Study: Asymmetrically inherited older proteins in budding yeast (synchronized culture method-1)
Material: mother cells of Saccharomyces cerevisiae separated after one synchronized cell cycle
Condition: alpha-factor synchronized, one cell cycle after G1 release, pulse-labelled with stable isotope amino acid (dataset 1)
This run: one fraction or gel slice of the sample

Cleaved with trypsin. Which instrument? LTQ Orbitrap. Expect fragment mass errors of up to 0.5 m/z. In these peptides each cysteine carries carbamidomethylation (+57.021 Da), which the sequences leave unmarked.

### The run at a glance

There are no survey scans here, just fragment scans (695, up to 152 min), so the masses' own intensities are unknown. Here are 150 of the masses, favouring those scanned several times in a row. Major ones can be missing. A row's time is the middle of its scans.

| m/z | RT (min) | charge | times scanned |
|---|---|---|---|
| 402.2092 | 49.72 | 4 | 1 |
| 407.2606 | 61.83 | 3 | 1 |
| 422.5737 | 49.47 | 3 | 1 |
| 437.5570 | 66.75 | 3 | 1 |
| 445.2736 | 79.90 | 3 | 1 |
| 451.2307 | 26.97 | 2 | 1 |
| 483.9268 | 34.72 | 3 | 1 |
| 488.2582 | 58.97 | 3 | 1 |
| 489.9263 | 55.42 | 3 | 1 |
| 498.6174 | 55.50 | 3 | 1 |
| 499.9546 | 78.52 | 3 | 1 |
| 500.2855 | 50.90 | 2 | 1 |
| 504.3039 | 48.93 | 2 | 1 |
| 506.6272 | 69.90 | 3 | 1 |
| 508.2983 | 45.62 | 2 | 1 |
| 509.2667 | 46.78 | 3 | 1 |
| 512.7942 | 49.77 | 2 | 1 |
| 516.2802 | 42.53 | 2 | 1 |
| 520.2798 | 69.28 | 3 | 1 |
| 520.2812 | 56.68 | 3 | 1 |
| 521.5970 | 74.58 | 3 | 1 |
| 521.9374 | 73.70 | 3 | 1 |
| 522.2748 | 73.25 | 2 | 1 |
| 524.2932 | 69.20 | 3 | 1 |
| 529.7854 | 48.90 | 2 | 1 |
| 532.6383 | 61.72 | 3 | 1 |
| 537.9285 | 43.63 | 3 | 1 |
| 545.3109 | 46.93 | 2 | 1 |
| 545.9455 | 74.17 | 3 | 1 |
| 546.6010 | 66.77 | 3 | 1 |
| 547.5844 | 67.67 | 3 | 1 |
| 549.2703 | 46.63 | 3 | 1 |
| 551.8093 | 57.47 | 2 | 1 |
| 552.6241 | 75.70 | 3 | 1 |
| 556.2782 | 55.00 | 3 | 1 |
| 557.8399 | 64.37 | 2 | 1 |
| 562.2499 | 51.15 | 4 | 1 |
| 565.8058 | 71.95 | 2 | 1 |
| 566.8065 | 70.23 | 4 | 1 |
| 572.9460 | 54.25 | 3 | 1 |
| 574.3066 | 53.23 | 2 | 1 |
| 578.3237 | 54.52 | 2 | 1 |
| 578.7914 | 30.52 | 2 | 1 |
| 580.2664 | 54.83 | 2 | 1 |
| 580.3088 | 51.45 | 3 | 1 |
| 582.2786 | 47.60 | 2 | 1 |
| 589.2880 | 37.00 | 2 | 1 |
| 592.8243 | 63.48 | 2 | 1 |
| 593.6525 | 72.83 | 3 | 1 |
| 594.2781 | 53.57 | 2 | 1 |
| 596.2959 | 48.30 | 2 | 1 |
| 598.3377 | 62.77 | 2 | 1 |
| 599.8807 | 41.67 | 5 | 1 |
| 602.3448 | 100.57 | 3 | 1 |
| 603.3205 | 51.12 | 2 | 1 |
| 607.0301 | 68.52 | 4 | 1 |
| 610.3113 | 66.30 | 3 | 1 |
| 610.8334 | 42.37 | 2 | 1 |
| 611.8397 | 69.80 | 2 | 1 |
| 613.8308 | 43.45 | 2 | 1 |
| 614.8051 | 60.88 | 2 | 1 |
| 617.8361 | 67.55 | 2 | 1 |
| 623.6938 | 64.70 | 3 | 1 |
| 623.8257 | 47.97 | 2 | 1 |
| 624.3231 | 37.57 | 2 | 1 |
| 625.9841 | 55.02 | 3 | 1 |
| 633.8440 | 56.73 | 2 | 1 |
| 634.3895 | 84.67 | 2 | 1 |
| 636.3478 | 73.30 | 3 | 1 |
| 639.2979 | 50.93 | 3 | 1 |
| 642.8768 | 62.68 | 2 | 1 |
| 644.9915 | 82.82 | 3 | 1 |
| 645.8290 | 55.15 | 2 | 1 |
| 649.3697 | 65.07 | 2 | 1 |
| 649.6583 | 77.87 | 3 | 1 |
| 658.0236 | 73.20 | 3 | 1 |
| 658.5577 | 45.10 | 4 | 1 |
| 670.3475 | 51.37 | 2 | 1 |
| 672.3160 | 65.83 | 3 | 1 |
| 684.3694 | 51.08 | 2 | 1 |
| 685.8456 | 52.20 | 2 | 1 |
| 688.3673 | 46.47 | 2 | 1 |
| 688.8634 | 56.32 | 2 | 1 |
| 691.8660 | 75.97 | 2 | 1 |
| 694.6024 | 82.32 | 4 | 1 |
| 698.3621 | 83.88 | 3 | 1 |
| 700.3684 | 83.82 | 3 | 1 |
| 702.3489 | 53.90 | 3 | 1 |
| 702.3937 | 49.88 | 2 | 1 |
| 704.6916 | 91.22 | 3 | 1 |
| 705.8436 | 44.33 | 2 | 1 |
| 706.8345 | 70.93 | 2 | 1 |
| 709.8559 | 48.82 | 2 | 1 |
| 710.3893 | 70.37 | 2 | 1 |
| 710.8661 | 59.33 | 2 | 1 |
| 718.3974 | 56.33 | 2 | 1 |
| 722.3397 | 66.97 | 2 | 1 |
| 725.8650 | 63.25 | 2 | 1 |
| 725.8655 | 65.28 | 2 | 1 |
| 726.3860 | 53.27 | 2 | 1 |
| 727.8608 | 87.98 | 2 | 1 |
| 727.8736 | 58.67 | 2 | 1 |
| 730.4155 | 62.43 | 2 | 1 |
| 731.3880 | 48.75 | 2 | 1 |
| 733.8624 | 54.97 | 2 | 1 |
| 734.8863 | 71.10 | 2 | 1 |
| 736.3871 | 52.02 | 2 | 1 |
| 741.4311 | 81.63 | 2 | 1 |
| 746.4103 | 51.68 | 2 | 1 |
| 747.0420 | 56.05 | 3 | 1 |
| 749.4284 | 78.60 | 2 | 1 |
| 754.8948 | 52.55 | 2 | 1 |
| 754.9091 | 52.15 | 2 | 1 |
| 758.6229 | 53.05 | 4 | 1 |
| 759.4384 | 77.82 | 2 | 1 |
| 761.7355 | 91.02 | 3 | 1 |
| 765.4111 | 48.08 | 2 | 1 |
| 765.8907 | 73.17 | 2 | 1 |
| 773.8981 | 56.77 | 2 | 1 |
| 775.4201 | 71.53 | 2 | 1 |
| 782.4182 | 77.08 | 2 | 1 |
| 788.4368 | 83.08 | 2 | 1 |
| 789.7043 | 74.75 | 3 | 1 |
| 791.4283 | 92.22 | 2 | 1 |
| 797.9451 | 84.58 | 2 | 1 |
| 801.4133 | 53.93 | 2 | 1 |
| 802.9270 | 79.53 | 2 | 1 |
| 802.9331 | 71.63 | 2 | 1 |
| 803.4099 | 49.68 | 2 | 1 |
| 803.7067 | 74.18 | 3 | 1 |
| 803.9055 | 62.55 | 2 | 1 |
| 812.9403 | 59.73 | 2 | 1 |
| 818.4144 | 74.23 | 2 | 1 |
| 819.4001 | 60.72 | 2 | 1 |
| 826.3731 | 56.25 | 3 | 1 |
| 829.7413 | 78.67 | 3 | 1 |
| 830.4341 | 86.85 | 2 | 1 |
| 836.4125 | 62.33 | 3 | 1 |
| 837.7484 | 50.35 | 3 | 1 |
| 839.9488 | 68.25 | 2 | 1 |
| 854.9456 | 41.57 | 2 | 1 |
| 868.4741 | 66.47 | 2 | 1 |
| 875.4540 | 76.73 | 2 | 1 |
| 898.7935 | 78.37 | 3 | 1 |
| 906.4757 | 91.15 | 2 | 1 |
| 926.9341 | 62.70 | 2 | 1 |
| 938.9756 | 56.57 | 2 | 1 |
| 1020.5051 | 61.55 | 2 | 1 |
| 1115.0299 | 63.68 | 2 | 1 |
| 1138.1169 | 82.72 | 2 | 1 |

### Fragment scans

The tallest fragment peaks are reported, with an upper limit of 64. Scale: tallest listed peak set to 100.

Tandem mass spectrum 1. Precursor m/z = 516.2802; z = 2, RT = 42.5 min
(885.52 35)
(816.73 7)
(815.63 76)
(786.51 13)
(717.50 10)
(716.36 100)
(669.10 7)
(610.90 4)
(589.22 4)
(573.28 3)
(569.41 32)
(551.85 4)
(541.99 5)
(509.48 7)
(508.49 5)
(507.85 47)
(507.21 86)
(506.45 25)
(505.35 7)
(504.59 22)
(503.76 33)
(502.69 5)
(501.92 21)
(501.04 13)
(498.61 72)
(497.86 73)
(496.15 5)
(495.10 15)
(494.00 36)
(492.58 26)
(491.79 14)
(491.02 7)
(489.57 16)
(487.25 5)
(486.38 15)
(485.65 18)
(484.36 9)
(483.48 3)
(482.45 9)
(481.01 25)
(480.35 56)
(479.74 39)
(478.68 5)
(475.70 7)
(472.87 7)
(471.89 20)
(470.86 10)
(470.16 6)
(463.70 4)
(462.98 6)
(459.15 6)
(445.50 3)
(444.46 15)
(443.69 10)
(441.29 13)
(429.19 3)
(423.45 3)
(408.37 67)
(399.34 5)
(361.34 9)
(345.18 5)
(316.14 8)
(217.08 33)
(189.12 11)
Peaks accounted for: a2 = 189.12, b2 = 217.08, b3 = 316.14, y3 = 345.18, y7 2+ = 408.37, y4 = 482.45, y4 iso1 = 483.48, precursor-H2O 2+ = 507.21, y5 = 569.41, y6 = 716.36, y6 iso1 = 717.50, b7 = 786.51, y7 = 815.63, y7 iso1 = 816.73, b8 = 885.52
Putative peptide: SEVFSHVVK
Est. probability: 0.99
Source protein: Alcohol dehydrogenase 3, mitochondrial (ADH3, P07246)

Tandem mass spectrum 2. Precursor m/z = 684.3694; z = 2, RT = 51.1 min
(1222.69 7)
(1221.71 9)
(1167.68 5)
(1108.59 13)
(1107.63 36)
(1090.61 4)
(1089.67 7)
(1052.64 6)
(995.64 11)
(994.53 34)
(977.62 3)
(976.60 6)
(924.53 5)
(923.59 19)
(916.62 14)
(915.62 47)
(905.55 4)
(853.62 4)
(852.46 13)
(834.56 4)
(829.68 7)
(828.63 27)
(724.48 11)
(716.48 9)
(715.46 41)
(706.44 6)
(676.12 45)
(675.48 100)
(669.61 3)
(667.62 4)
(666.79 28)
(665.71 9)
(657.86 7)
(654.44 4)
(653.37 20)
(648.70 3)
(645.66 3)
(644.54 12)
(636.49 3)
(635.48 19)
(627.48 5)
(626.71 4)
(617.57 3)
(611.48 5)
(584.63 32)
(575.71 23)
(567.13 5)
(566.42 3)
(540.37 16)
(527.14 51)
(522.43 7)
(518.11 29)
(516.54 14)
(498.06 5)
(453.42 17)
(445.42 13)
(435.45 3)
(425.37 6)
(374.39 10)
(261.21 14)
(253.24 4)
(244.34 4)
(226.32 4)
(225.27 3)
Peaks accounted for: y2-NH3 = 244.34, y2 = 261.21, y3 = 374.39, a4 = 425.37, b4-H2O = 435.45, y4 = 445.42, b4 = 453.42, y5 = 516.54, y10-H2O 2+ = 518.11, b5-H2O = 522.43, y10 2+ = 527.14, b5 = 540.37, y11-H2O 2+ = 575.71, y11 2+ = 584.63, y6-NH3 = 627.48, b6-H2O = 635.48, b6-H2O iso1 = 636.49, y6 = 644.54, y6 iso1 = 645.66, b6 = 653.37, b6 iso1 = 654.44, precursor-H2O 2+ = 675.48, b7-H2O = 706.44, y7 = 715.46, y7 iso1 = 716.48, b7 = 724.48, y8 = 828.63, y8 iso1 = 829.68, b8-H2O = 834.56, b8 = 852.46, b8 iso1 = 853.62, b9-H2O = 905.55, y9 = 915.62, y9 iso1 = 916.62, b9 = 923.59, b9 iso1 = 924.53, b10-H2O = 976.60, b10 = 994.53, b10 iso1 = 995.64, y10 = 1052.64, b11-H2O = 1089.67, b11 = 1107.63, b11 iso1 = 1108.59, y11 = 1167.68, b12 = 1221.71, b12 iso1 = 1222.69
Putative peptide: SLDHSIAQAAINK
Est. probability: 0.99
Source protein: D-arabinono-1,4-lactone oxidase (ALO1, P54783)

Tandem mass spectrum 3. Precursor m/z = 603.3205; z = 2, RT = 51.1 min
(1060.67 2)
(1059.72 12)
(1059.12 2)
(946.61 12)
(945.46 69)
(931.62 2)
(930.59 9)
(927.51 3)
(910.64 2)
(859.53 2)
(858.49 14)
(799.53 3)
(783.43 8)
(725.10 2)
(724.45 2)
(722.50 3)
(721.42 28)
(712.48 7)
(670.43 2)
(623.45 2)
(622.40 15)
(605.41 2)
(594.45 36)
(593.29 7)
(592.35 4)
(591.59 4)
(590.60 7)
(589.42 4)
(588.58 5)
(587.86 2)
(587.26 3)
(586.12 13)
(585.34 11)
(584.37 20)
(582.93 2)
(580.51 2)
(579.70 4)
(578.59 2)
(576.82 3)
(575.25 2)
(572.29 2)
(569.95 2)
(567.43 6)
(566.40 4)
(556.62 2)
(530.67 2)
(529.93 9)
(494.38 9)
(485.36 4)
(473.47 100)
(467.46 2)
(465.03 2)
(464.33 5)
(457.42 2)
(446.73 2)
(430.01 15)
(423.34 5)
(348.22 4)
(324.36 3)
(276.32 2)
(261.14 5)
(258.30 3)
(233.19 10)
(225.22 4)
Peaks accounted for: a2 = 233.19, y2-H2O = 258.30, b2 = 261.14, y2 = 276.32, b3 = 348.22, y3 = 423.34, y7 2+ = 430.01, y8 2+ = 473.47, b4 = 485.36, y4 = 494.38, y9 2+ = 529.93, b5-H2O = 566.40, b5 = 584.37, precursor-H2O 2+ = 594.45, y5 = 622.40, y5 iso1 = 623.45, b6 = 712.48, y6 = 721.42, y6 iso1 = 722.50, b7 = 783.43, y7 = 858.49, y7 iso1 = 859.53, y8-H2O = 927.51, b8 = 930.59, b8 iso1 = 931.62, y8 = 945.46, y8 iso1 = 946.61, b9 = 1059.72, b9 iso1 = 1060.67
Putative peptide: FISHVQAFEK
Est. probability: 0.99
Source protein: Clustered mitochondria protein 1 (CLU1, Q03690)

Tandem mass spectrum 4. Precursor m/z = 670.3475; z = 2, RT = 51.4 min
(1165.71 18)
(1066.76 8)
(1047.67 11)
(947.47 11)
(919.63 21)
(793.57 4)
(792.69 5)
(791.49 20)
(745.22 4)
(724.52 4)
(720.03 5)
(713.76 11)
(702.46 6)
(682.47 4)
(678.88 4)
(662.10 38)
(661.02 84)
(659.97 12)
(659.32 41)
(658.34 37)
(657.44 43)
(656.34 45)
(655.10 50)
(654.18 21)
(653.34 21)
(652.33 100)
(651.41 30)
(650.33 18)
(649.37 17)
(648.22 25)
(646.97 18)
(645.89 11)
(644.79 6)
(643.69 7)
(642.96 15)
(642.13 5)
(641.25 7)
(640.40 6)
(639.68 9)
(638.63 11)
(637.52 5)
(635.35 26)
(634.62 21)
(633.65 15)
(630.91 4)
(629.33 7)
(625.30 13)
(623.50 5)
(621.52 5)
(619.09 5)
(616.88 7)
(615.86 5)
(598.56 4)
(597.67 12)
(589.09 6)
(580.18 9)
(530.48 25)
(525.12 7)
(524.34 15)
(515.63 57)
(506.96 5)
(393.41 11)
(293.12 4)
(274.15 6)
Peaks accounted for: b2 = 293.12, y3 = 393.41, y8 2+ = 524.34, y4 = 530.48, y9 2+ = 589.09, a5 = 635.35, precursor-H2O 2+ = 661.02, y6 = 791.49, y7 = 919.63, b7 = 947.47, y8 = 1047.67
Putative peptide: YEQQNFHLVR(+6.02)
Est. probability: 0.99
Source protein: m7GpppX diphosphatase (DCS1, Q06151)

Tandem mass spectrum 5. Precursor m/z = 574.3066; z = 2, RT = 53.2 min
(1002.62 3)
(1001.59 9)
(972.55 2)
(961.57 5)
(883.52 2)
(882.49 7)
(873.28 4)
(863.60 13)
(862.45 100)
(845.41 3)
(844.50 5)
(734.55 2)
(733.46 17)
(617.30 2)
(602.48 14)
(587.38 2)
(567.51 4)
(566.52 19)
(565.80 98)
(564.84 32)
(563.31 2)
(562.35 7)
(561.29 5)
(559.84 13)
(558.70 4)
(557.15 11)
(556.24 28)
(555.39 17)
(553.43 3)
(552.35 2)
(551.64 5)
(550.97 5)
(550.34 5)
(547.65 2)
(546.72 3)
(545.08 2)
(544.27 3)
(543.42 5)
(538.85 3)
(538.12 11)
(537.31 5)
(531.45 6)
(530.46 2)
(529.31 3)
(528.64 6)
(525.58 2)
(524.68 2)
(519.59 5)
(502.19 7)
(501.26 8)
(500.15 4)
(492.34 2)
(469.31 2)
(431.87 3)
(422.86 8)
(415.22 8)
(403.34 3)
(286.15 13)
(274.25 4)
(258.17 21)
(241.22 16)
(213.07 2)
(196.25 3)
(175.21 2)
Peaks accounted for: a2 = 258.17, b2 = 286.15, y3 = 403.34, b3 = 415.22, y7 2+ = 431.87, y4 = 531.45, precursor-H2O 2+ = 564.84, y5 = 602.48, b5 = 617.30, y6 = 733.46, y6 iso1 = 734.55, y7-H2O = 844.50, y7 = 862.45, y7 iso1 = 863.60, b7 = 882.49, b7 iso1 = 883.52, y8 = 961.57
Putative peptide: WVEMAQHLK(+6.02)
Est. probability: 0.99
Source protein: Leucine aminopeptidase 2 (LAP2, Q10740)

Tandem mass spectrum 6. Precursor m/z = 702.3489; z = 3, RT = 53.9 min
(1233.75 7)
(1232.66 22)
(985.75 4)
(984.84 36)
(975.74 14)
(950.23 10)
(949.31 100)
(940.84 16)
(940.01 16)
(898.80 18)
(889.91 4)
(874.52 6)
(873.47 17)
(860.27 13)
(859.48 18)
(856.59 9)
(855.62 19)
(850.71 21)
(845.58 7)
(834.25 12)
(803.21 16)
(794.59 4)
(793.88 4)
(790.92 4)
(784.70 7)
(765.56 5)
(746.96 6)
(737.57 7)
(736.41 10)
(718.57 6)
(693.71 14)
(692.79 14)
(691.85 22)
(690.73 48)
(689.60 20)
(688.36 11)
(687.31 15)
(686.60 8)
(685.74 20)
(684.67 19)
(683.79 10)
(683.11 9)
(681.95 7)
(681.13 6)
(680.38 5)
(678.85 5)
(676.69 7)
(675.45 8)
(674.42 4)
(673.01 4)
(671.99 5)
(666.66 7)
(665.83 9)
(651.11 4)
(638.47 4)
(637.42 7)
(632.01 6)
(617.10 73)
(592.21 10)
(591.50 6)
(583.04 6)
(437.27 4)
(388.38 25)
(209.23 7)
Peaks accounted for: b2 = 209.23, y4 = 388.38, b8 2+ = 437.27, y12 2+ = 617.10, b6 = 637.42, y13 2+ = 685.74, y7 = 689.60, b7-H2O = 718.57, b7 = 736.41, y15 2+ = 784.70, b15 2+ = 803.21, y16 2+ = 834.25, a8 = 845.58, b16-H2O 2+ = 850.71, b8-H2O = 855.62, b8-H2O iso1 = 856.59, b16 2+ = 859.48, b8 = 873.47, b8 iso1 = 874.52, y17 2+ = 898.80, y18 2+ = 949.31, y10 or y19-H2O 2+ = 975.74, y19 2+ = 984.84, y12 = 1232.66, y12 iso1 = 1233.75
Putative peptide: HATEVVVHPCATNGMLPGSK
Est. probability: 0.99
Source protein: Alpha-ketoglutarate dehydrogenase subunit 4, mitochondrial (YMR31, P19955)

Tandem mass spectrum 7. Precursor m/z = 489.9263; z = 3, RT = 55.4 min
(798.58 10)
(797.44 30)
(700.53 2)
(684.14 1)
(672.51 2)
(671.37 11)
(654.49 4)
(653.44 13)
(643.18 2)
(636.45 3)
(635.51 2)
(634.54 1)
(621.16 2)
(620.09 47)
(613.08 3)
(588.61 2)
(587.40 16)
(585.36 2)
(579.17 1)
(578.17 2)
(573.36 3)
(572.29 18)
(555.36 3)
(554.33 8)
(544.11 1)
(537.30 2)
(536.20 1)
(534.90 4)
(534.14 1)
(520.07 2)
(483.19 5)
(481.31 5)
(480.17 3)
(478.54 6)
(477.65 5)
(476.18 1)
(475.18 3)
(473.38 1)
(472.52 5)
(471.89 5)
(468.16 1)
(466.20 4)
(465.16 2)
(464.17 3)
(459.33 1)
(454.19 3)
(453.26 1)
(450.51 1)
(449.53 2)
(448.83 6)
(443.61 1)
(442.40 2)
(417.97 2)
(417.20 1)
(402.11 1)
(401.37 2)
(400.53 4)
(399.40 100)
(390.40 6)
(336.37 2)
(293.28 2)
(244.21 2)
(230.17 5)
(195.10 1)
Peaks accounted for: b2 = 230.17, y7 2+ = 399.40, b9 2+ = 442.40, y8 2+ = 448.83, b6-H2O = 554.33, b6 = 572.29, b6 iso1 = 573.36, y5 = 585.36, b12 2+ = 613.08, y12 2+ = 620.09, b7-H2O = 653.44, b7-H2O iso1 = 654.49, b7 = 671.37, b7 iso1 = 672.51, y7 = 797.44, y7 iso1 = 798.58
Putative peptide: TQGSVVVPDGFHPK
Est. probability: 0.99
Source protein: Oxalate--CoA ligase (PCS60, P38137)

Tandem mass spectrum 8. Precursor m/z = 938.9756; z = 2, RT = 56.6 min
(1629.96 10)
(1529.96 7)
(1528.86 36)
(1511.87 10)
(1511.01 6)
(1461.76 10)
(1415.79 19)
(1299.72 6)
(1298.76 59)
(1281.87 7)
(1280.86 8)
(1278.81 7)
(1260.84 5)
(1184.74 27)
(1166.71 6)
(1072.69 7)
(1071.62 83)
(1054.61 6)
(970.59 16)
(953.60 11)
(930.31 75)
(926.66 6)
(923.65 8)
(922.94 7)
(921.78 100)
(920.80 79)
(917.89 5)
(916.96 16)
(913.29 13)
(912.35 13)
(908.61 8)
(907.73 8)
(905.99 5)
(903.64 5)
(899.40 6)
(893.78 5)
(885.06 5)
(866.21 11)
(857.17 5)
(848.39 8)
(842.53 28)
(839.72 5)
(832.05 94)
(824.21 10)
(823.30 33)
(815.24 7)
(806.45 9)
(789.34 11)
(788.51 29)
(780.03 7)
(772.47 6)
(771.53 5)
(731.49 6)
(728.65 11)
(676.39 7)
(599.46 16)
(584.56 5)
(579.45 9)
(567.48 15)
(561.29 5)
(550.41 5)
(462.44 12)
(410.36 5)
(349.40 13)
Peaks accounted for: y3 = 349.40, y4 = 462.44, b5-H2O = 561.29, b5 = 579.45, y5 = 599.46, b6-NH3 = 676.39, y6 = 728.65, y12 2+ = 731.49, b7-H2O = 788.51, b7-H2O iso1 = 789.34, b7 = 806.45, y14-H2O 2+ = 823.30, y14 2+ = 832.05, y7 = 842.53, b15 2+ = 866.21, b8 = 907.73, precursor-H2O 2+ = 930.31, y8-NH3 = 953.60, y8 = 970.59, y9-NH3 = 1054.61, y9 = 1071.62, y9 iso1 = 1072.69, y10-H2O = 1166.71, y10 = 1184.74, b11 = 1278.81, y11 = 1298.76, y11 iso1 = 1299.72, b12 = 1415.79, y12 = 1461.76, b13-NH3 = 1511.87, b13 = 1528.86, b13 iso1 = 1529.96, b14 = 1629.96
Putative peptide: TLSNYNLTQNEHLTTK
Est. probability: 0.99
Source protein: Nucleoporin NUP133 (NUP133, P36161)

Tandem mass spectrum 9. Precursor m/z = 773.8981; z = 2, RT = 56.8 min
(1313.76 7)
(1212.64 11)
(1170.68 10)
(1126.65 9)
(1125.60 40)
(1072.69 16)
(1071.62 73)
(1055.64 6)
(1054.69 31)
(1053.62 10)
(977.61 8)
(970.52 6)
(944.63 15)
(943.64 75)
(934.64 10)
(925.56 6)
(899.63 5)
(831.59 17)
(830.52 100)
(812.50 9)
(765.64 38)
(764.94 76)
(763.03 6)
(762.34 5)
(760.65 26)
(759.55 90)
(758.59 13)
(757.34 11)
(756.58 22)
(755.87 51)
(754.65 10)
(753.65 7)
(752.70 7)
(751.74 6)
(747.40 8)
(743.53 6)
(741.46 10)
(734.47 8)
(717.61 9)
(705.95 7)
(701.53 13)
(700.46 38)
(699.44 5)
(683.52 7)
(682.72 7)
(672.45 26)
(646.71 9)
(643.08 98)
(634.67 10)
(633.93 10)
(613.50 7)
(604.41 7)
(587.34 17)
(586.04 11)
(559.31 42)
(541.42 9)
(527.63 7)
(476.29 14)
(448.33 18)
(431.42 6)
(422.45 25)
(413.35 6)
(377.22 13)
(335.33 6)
Peaks accounted for: y3 = 335.33, b3 = 377.22, y4 = 422.45, a4 = 448.33, b4 = 476.29, y5-H2O = 541.42, y5 = 559.31, y11 2+ = 586.04, b5-NH3 = 587.34, b5 = 604.41, y12-H2O 2+ = 633.93, y12 2+ = 643.08, y6 = 672.45, b6-H2O = 699.44, y13 2+ or b6-NH3 = 700.46, b6 = 717.61, y7-H2O = 741.46, y7 = 759.55, y7 iso1 = 760.65, precursor-H2O 2+ = 764.94, y8-H2O = 812.50, y8 = 830.52, y8 iso1 = 831.59, y9-H2O = 925.56, y9 = 943.64, y9 iso1 = 944.63, b9-H2O = 970.52, y10-H2O = 1053.62, y10 = 1071.62, y10 iso1 = 1072.69, b10 = 1125.60, b10 iso1 = 1126.65, y11 = 1170.68, b11 = 1212.64, b12 = 1313.76
Putative peptide: FDNVQLASLHSTSK
Est. probability: 0.99
Source protein: Alanine aminotransferase, mitochondrial (ALT1, P52893)

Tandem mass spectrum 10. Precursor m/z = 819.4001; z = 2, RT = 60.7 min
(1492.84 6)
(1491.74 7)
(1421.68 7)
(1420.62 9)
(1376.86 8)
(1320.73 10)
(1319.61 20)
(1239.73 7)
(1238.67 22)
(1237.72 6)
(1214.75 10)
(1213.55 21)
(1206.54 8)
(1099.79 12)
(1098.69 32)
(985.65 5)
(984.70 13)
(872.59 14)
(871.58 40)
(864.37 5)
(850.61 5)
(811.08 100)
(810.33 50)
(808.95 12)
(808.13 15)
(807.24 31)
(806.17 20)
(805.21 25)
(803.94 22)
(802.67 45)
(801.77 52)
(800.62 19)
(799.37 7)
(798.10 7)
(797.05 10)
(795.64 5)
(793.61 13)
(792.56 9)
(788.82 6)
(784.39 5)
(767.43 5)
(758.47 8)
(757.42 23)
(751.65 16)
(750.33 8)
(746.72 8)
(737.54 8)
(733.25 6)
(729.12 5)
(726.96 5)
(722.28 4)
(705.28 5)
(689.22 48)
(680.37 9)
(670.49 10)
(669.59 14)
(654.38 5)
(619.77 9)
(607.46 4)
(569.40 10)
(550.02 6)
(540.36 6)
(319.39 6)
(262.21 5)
Peaks accounted for: b2 = 262.21, y3 = 319.39, b4 = 540.36, y10 2+ = 550.02, y5 = 569.40, y11 2+ = 607.46, b5 = 654.38, y12 2+ = 689.22, b6-NH3 = 750.33, y7 = 757.42, y7 iso1 = 758.47, b6 = 767.43, precursor-H2O 2+ = 810.33, b7-NH3 = 864.37, y8 = 871.58, y8 iso1 = 872.59, y9 = 984.70, y9 iso1 = 985.65, y10 = 1098.69, y10 iso1 = 1099.79, b10 = 1206.54, y11 = 1213.55, b11 = 1319.61, b11 iso1 = 1320.73, y12 = 1376.86, b12 = 1420.62, b12 iso1 = 1421.68, b13 = 1491.74, b13 iso1 = 1492.84
Putative peptide: FNYDNLNSTHLTAK
Est. probability: 0.99
Source protein: Protein PSP1 (PSP1, P50896)

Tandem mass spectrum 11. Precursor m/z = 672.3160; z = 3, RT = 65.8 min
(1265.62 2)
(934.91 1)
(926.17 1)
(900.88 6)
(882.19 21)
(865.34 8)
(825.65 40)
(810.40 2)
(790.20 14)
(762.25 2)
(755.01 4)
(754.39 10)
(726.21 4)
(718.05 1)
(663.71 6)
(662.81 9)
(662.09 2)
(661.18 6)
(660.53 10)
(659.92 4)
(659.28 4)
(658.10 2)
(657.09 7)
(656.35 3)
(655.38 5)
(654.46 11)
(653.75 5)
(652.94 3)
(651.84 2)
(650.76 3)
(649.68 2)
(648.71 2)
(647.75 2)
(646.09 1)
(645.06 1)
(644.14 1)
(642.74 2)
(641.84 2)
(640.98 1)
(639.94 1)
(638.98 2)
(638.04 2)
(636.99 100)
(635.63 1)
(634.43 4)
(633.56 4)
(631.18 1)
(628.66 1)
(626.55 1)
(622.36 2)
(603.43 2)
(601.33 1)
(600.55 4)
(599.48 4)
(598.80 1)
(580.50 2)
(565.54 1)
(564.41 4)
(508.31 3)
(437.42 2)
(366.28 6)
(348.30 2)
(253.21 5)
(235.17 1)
Peaks accounted for: b2 = 253.21, b3-H2O = 348.30, b3 = 366.28, b5 = 508.31, y4 = 564.41, y4 iso1 = 565.54, y10 2+ = 633.56, b13-H2O 2+ = 659.92, y13 2+ = 754.39, y14 2+ = 790.20, y6 = 810.40, y15 2+ = 825.65, y16 2+ = 882.19, y10 = 1265.62
Putative peptide: DHIAAGGKPVCVMDAWCK
Est. probability: 0.99
Source protein: C-22 sterol desaturase ERG5 (ERG5, P54781)

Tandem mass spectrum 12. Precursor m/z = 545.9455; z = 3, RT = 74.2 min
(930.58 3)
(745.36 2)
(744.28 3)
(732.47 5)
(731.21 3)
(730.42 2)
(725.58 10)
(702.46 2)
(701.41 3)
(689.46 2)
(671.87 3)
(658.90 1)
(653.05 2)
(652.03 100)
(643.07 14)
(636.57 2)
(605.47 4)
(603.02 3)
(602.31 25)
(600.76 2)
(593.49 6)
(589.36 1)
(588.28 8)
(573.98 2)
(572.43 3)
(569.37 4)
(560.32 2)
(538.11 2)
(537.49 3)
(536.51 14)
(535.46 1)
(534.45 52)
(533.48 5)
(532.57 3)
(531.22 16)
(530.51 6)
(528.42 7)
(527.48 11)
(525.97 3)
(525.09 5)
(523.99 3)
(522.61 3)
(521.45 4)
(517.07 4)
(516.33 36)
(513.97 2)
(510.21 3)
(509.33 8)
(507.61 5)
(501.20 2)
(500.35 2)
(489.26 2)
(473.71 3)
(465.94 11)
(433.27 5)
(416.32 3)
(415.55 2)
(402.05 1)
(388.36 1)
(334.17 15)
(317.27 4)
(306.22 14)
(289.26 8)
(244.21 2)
Peaks accounted for: a2 = 306.22, b2 = 334.17, b3 = 433.27, y8 2+ = 465.94, y9 2+ = 516.33, b9 2+ = 534.45, y5 = 569.37, y11 2+ = 602.31, b5 = 605.47, y12-H2O 2+ = 643.07, y12 2+ = 652.03, y13 2+ = 725.58, y6 = 732.47, y8 = 930.58
Putative peptide: WFVGDTPTYTIHAK
Est. probability: 0.99
Source protein: Beta-glucan synthesis-associated protein KRE6 (KRE6, P32486)

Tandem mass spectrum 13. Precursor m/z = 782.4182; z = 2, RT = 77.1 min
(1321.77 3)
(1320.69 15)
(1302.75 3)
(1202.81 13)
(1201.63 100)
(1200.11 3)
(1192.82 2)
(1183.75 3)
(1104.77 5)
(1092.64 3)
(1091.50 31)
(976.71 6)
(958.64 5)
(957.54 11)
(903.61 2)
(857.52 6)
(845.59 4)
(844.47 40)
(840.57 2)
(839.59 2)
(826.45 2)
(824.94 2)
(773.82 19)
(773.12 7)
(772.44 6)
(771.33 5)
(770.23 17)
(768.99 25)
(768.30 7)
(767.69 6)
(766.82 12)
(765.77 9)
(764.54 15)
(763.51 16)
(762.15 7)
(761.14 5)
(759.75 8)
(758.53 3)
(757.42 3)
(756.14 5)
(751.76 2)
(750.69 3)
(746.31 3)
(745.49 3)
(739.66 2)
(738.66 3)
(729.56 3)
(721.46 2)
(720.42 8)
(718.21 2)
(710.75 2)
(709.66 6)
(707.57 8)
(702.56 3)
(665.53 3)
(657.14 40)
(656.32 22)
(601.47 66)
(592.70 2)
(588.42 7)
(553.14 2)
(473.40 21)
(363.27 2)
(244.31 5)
Peaks accounted for: b3 = 363.27, y10 2+ = 601.47, y11-H2O 2+ = 656.32, y11 2+ = 665.53, b6 = 720.42, b6 iso1 = 721.46, y7-H2O = 826.45, y7 = 844.47, y7 iso1 = 845.59, b7 = 857.52, y8 = 957.54, y8 iso1 = 958.64, y10-H2O = 1183.75, y10 = 1201.63, y10 iso1 = 1202.81
Putative peptide: SFQPFIHLDTQPK(+6.02)
Est. probability: 0.99
Source protein: Dolichyl-diphosphooligosaccharide--protein glycosyltransferase subunit OST5 (OST5, Q92316)

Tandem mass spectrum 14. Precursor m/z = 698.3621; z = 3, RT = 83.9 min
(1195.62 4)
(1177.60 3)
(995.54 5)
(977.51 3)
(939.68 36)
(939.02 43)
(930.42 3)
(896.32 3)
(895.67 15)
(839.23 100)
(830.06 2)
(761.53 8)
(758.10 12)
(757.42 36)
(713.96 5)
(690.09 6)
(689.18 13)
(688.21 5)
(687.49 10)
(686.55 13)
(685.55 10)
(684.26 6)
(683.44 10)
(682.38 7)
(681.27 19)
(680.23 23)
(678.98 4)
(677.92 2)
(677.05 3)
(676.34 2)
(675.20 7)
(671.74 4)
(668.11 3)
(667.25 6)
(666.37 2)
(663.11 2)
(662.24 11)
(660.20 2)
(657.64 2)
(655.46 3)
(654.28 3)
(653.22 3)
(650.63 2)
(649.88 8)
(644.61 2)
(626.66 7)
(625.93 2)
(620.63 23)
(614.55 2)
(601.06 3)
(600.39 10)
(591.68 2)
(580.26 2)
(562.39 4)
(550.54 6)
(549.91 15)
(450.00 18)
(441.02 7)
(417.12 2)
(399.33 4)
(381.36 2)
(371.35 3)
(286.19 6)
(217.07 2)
Peaks accounted for: b2 = 217.07, b3-H2O = 286.19, b4 = 417.12, y8 2+ = 450.00, y10 2+ = 549.91, b5 = 580.26, y11 2+ = 600.39, y12 2+ = 649.88, b6 = 667.25, b6 iso1 = 668.11, y13 2+ = 713.96, y14 2+ = 757.42, y7 = 761.53, y15 2+ = 839.23, y16 2+ = 895.67, y17 2+ = 939.02, b9-H2O = 977.51, b9 = 995.54, b11-H2O = 1177.60, b11 = 1195.62
Putative peptide: SESIYSQVTSLHPAYIAAR
Est. probability: 0.99
Source protein: RNA polymerase-associated protein CTR9 (CTR9, P89105)

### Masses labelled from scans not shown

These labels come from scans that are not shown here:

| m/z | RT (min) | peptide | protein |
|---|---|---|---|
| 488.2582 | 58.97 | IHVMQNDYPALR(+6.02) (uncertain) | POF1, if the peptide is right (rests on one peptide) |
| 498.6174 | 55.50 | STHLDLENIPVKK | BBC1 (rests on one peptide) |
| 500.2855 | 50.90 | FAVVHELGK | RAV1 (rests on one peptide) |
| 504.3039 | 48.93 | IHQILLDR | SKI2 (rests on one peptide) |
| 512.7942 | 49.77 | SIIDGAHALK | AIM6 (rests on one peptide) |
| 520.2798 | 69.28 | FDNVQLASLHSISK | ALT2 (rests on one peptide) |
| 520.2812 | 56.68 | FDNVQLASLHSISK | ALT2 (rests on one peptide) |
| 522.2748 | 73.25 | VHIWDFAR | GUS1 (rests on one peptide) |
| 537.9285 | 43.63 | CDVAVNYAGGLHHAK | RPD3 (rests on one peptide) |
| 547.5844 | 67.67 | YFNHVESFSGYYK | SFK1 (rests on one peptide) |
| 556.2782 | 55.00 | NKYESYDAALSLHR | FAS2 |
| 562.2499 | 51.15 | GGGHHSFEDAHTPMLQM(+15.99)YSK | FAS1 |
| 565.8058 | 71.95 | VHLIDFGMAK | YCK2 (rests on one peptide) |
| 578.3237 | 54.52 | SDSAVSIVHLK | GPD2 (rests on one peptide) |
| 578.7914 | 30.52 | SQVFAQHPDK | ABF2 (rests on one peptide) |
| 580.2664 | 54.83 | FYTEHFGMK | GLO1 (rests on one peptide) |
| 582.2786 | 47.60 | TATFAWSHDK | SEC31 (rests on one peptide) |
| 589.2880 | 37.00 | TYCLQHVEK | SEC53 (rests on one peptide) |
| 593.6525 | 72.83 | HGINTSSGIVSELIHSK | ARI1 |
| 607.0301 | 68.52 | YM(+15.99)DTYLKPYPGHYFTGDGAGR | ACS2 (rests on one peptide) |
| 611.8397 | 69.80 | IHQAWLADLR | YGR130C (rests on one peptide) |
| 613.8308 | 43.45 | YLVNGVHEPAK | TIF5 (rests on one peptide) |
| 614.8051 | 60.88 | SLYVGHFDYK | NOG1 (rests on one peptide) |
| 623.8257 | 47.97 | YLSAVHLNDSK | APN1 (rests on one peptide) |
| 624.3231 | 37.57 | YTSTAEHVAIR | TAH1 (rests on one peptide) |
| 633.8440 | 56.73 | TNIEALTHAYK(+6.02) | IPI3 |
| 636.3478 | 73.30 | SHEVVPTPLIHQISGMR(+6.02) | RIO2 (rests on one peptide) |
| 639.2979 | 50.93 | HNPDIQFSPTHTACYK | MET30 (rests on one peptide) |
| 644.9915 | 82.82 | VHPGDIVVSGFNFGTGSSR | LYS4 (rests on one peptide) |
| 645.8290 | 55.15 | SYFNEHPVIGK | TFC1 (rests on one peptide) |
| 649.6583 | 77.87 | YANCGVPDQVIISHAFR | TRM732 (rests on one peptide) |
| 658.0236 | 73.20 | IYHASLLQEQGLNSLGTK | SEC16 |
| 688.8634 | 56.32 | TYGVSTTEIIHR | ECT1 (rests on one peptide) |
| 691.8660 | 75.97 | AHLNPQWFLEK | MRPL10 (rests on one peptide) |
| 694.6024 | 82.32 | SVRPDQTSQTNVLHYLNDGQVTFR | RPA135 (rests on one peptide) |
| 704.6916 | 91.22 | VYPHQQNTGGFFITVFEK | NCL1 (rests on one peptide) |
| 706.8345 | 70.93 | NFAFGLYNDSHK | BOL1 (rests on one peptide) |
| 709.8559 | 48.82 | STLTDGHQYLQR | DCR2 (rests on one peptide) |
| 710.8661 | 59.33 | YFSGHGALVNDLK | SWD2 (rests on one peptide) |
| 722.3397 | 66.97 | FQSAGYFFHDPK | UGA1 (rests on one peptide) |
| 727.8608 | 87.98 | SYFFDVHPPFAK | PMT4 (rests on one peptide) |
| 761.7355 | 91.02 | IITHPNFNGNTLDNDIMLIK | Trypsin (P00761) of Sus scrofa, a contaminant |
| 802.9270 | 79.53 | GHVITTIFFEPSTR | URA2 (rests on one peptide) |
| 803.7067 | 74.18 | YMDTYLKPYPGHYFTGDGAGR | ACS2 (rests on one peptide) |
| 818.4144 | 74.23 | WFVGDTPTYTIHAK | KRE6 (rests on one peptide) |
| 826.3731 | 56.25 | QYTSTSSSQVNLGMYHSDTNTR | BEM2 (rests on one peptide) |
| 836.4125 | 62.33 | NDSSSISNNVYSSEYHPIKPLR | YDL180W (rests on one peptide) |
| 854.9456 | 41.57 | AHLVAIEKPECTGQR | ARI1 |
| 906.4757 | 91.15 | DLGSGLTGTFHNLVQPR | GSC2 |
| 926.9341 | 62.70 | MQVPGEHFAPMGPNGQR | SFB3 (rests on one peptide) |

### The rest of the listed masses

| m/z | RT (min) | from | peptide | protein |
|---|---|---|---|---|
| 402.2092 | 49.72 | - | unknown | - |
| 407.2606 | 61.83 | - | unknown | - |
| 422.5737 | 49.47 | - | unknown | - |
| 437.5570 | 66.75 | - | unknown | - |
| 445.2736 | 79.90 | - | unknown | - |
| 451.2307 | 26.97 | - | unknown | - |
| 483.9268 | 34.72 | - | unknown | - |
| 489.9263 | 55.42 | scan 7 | TQGSVVVPDGFHPK | PCS60 |
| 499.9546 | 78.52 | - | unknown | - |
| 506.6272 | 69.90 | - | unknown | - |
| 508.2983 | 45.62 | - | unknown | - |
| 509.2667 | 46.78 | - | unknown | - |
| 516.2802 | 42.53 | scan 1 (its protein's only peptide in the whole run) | SEVFSHVVK | ADH3 (rests on one peptide) |
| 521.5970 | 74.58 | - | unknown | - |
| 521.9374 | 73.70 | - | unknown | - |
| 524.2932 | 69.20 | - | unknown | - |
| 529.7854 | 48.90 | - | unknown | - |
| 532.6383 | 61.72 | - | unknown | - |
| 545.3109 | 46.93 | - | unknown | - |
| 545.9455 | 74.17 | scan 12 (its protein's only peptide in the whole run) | WFVGDTPTYTIHAK | KRE6 (rests on one peptide) |
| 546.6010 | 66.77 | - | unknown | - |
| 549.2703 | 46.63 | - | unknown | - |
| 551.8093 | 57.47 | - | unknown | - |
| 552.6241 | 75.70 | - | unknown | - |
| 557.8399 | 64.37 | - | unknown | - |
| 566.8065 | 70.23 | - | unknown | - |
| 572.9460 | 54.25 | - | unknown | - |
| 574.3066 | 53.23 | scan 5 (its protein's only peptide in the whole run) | WVEMAQHLK(+6.02) | LAP2 (rests on one peptide) |
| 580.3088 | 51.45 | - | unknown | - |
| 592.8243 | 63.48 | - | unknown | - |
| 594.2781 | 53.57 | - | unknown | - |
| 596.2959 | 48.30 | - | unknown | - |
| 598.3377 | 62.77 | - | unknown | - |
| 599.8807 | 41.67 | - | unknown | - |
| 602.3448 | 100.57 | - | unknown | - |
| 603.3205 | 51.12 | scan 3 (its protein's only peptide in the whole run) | FISHVQAFEK | CLU1 (rests on one peptide) |
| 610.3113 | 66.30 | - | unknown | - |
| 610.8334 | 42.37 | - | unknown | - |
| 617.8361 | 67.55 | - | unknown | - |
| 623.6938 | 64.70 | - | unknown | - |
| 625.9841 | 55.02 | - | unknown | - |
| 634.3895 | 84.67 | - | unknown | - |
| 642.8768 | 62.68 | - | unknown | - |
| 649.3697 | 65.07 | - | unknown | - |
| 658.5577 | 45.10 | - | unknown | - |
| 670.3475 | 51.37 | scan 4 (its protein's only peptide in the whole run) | YEQQNFHLVR(+6.02) | DCS1 (rests on one peptide) |
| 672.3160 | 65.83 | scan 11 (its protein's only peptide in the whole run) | DHIAAGGKPVCVMDAWCK | ERG5 (rests on one peptide) |
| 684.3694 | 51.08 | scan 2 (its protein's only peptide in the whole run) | SLDHSIAQAAINK | ALO1 (rests on one peptide) |
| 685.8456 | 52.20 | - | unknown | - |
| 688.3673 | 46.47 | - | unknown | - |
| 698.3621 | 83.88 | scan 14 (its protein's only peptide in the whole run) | SESIYSQVTSLHPAYIAAR | CTR9 (rests on one peptide) |
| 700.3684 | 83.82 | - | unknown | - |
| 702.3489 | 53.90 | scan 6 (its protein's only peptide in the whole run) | HATEVVVHPCATNGMLPGSK | YMR31 (rests on one peptide) |
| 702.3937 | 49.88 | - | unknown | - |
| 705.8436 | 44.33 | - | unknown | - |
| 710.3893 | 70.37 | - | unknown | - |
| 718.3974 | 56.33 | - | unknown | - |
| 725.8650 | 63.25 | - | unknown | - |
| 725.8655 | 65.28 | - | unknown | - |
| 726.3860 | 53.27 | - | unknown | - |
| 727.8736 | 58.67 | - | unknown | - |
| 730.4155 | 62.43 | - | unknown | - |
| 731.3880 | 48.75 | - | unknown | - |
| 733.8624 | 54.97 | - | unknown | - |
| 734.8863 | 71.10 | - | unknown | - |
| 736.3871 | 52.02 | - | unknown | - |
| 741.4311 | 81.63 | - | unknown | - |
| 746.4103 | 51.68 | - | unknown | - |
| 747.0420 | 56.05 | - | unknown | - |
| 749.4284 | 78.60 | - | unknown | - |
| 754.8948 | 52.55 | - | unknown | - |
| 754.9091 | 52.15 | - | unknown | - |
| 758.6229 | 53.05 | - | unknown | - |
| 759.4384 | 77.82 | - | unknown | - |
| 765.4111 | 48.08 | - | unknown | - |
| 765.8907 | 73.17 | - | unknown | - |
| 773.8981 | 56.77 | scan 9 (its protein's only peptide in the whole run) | FDNVQLASLHSTSK | ALT1 (rests on one peptide) |
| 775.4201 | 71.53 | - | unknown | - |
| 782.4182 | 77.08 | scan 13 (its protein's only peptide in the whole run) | SFQPFIHLDTQPK(+6.02) | OST5 (rests on one peptide) |
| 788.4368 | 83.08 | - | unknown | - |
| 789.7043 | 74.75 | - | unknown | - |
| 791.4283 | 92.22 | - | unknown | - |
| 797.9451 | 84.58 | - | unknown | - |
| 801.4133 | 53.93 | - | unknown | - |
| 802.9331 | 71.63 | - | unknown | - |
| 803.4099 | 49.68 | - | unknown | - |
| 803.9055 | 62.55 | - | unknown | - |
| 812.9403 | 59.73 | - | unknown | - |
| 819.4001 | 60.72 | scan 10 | FNYDNLNSTHLTAK | PSP1 |
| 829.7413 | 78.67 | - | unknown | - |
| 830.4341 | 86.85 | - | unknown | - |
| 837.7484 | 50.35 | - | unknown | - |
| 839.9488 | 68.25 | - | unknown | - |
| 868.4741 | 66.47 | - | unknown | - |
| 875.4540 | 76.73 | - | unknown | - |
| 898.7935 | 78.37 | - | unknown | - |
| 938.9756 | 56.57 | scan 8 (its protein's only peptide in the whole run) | TLSNYNLTQNEHLTTK | NUP133 (rests on one peptide) |
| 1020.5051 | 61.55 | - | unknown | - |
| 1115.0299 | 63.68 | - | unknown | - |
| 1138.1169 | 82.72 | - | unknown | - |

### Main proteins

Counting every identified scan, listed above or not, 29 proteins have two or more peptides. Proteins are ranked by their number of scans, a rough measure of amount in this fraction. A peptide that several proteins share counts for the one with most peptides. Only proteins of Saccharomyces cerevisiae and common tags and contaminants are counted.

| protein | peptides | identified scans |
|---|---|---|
| Elongation factor 1-alpha (TEF1, P02994) | 4 | 14 |
| Phosphoglycerate kinase (PGK1, P00560) | 3 | 12 |
| Fatty acid synthase subunit alpha (FAS2, P19097) | 2 | 5 |
| V-type proton ATPase catalytic subunit A (VMA1, P17255) | 3 | 4 |
| Methionine--tRNA ligase, cytoplasmic (MES1, P00958) | 3 | 4 |
| Oxalate--CoA ligase (PCS60, P38137) | 2 | 4 |
| Nucleolar protein 6 (NOP6, Q07623) | 2 | 4 |
| Fatty acid synthase subunit beta (FAS1, P07149) | 2 | 4 |
| Elongation factor 2 (EFT1, P32324) | 3 | 3 |
| Phosphatidylinositol 4,5-bisphosphate 5-phosphatase INP54 (INP54, Q08227) | 3 | 3 |
| Large ribosomal subunit protein uL6A (RPL9A, P05738) (or a close relative) | 2 | 3 |
| Glutamate synthase [NADH] (GLT1, Q12680) | 2 | 3 |
| Large ribosomal subunit protein uL3 (RPL3, P14126) | 2 | 3 |
| 1,3-beta-glucan synthase component GSC2 (GSC2, P40989) | 2 | 3 |
| Pre-rRNA-processing protein IPI3 (IPI3, P53877) | 2 | 3 |
| COPII coat assembly protein SEC16 (SEC16, P48415) | 2 | 2 |
| tRNA (guanine-N(7)-)-methyltransferase non-catalytic subunit TRM82 (TRM82, Q03774) | 2 | 2 |
| NADPH-dependent aldehyde reductase ARI1 (ARI1, P53111) | 2 | 2 |
| ATP-dependent 6-phosphofructokinase subunit beta (PFK2, P16862) | 2 | 2 |
| T-complex protein 1 subunit beta (CCT2, P39076) | 2 | 2 |
| Protein DOA1 (DOA1, P36037) | 2 | 2 |
| Golgi to ER traffic protein 4 (GET4, Q12125) | 2 | 2 |
| T-complex protein 1 subunit eta (CCT7, P42943) | 2 | 2 |
| General transcriptional corepressor TUP1 (TUP1, P16649) | 2 | 2 |
| Protein SSD1 (SSD1, P24276) | 2 | 2 |
| Protein PSP1 (PSP1, P50896) | 2 | 2 |
| Protein SCP160 (SCP160, P06105) | 2 | 2 |
| Trypsin (P00761, Sus scrofa), a common contaminant | 2 | 2 |
| Keratin, type II cytoskeletal 1 (KRT1, P04264, Homo sapiens), a common contaminant | 2 | 2 |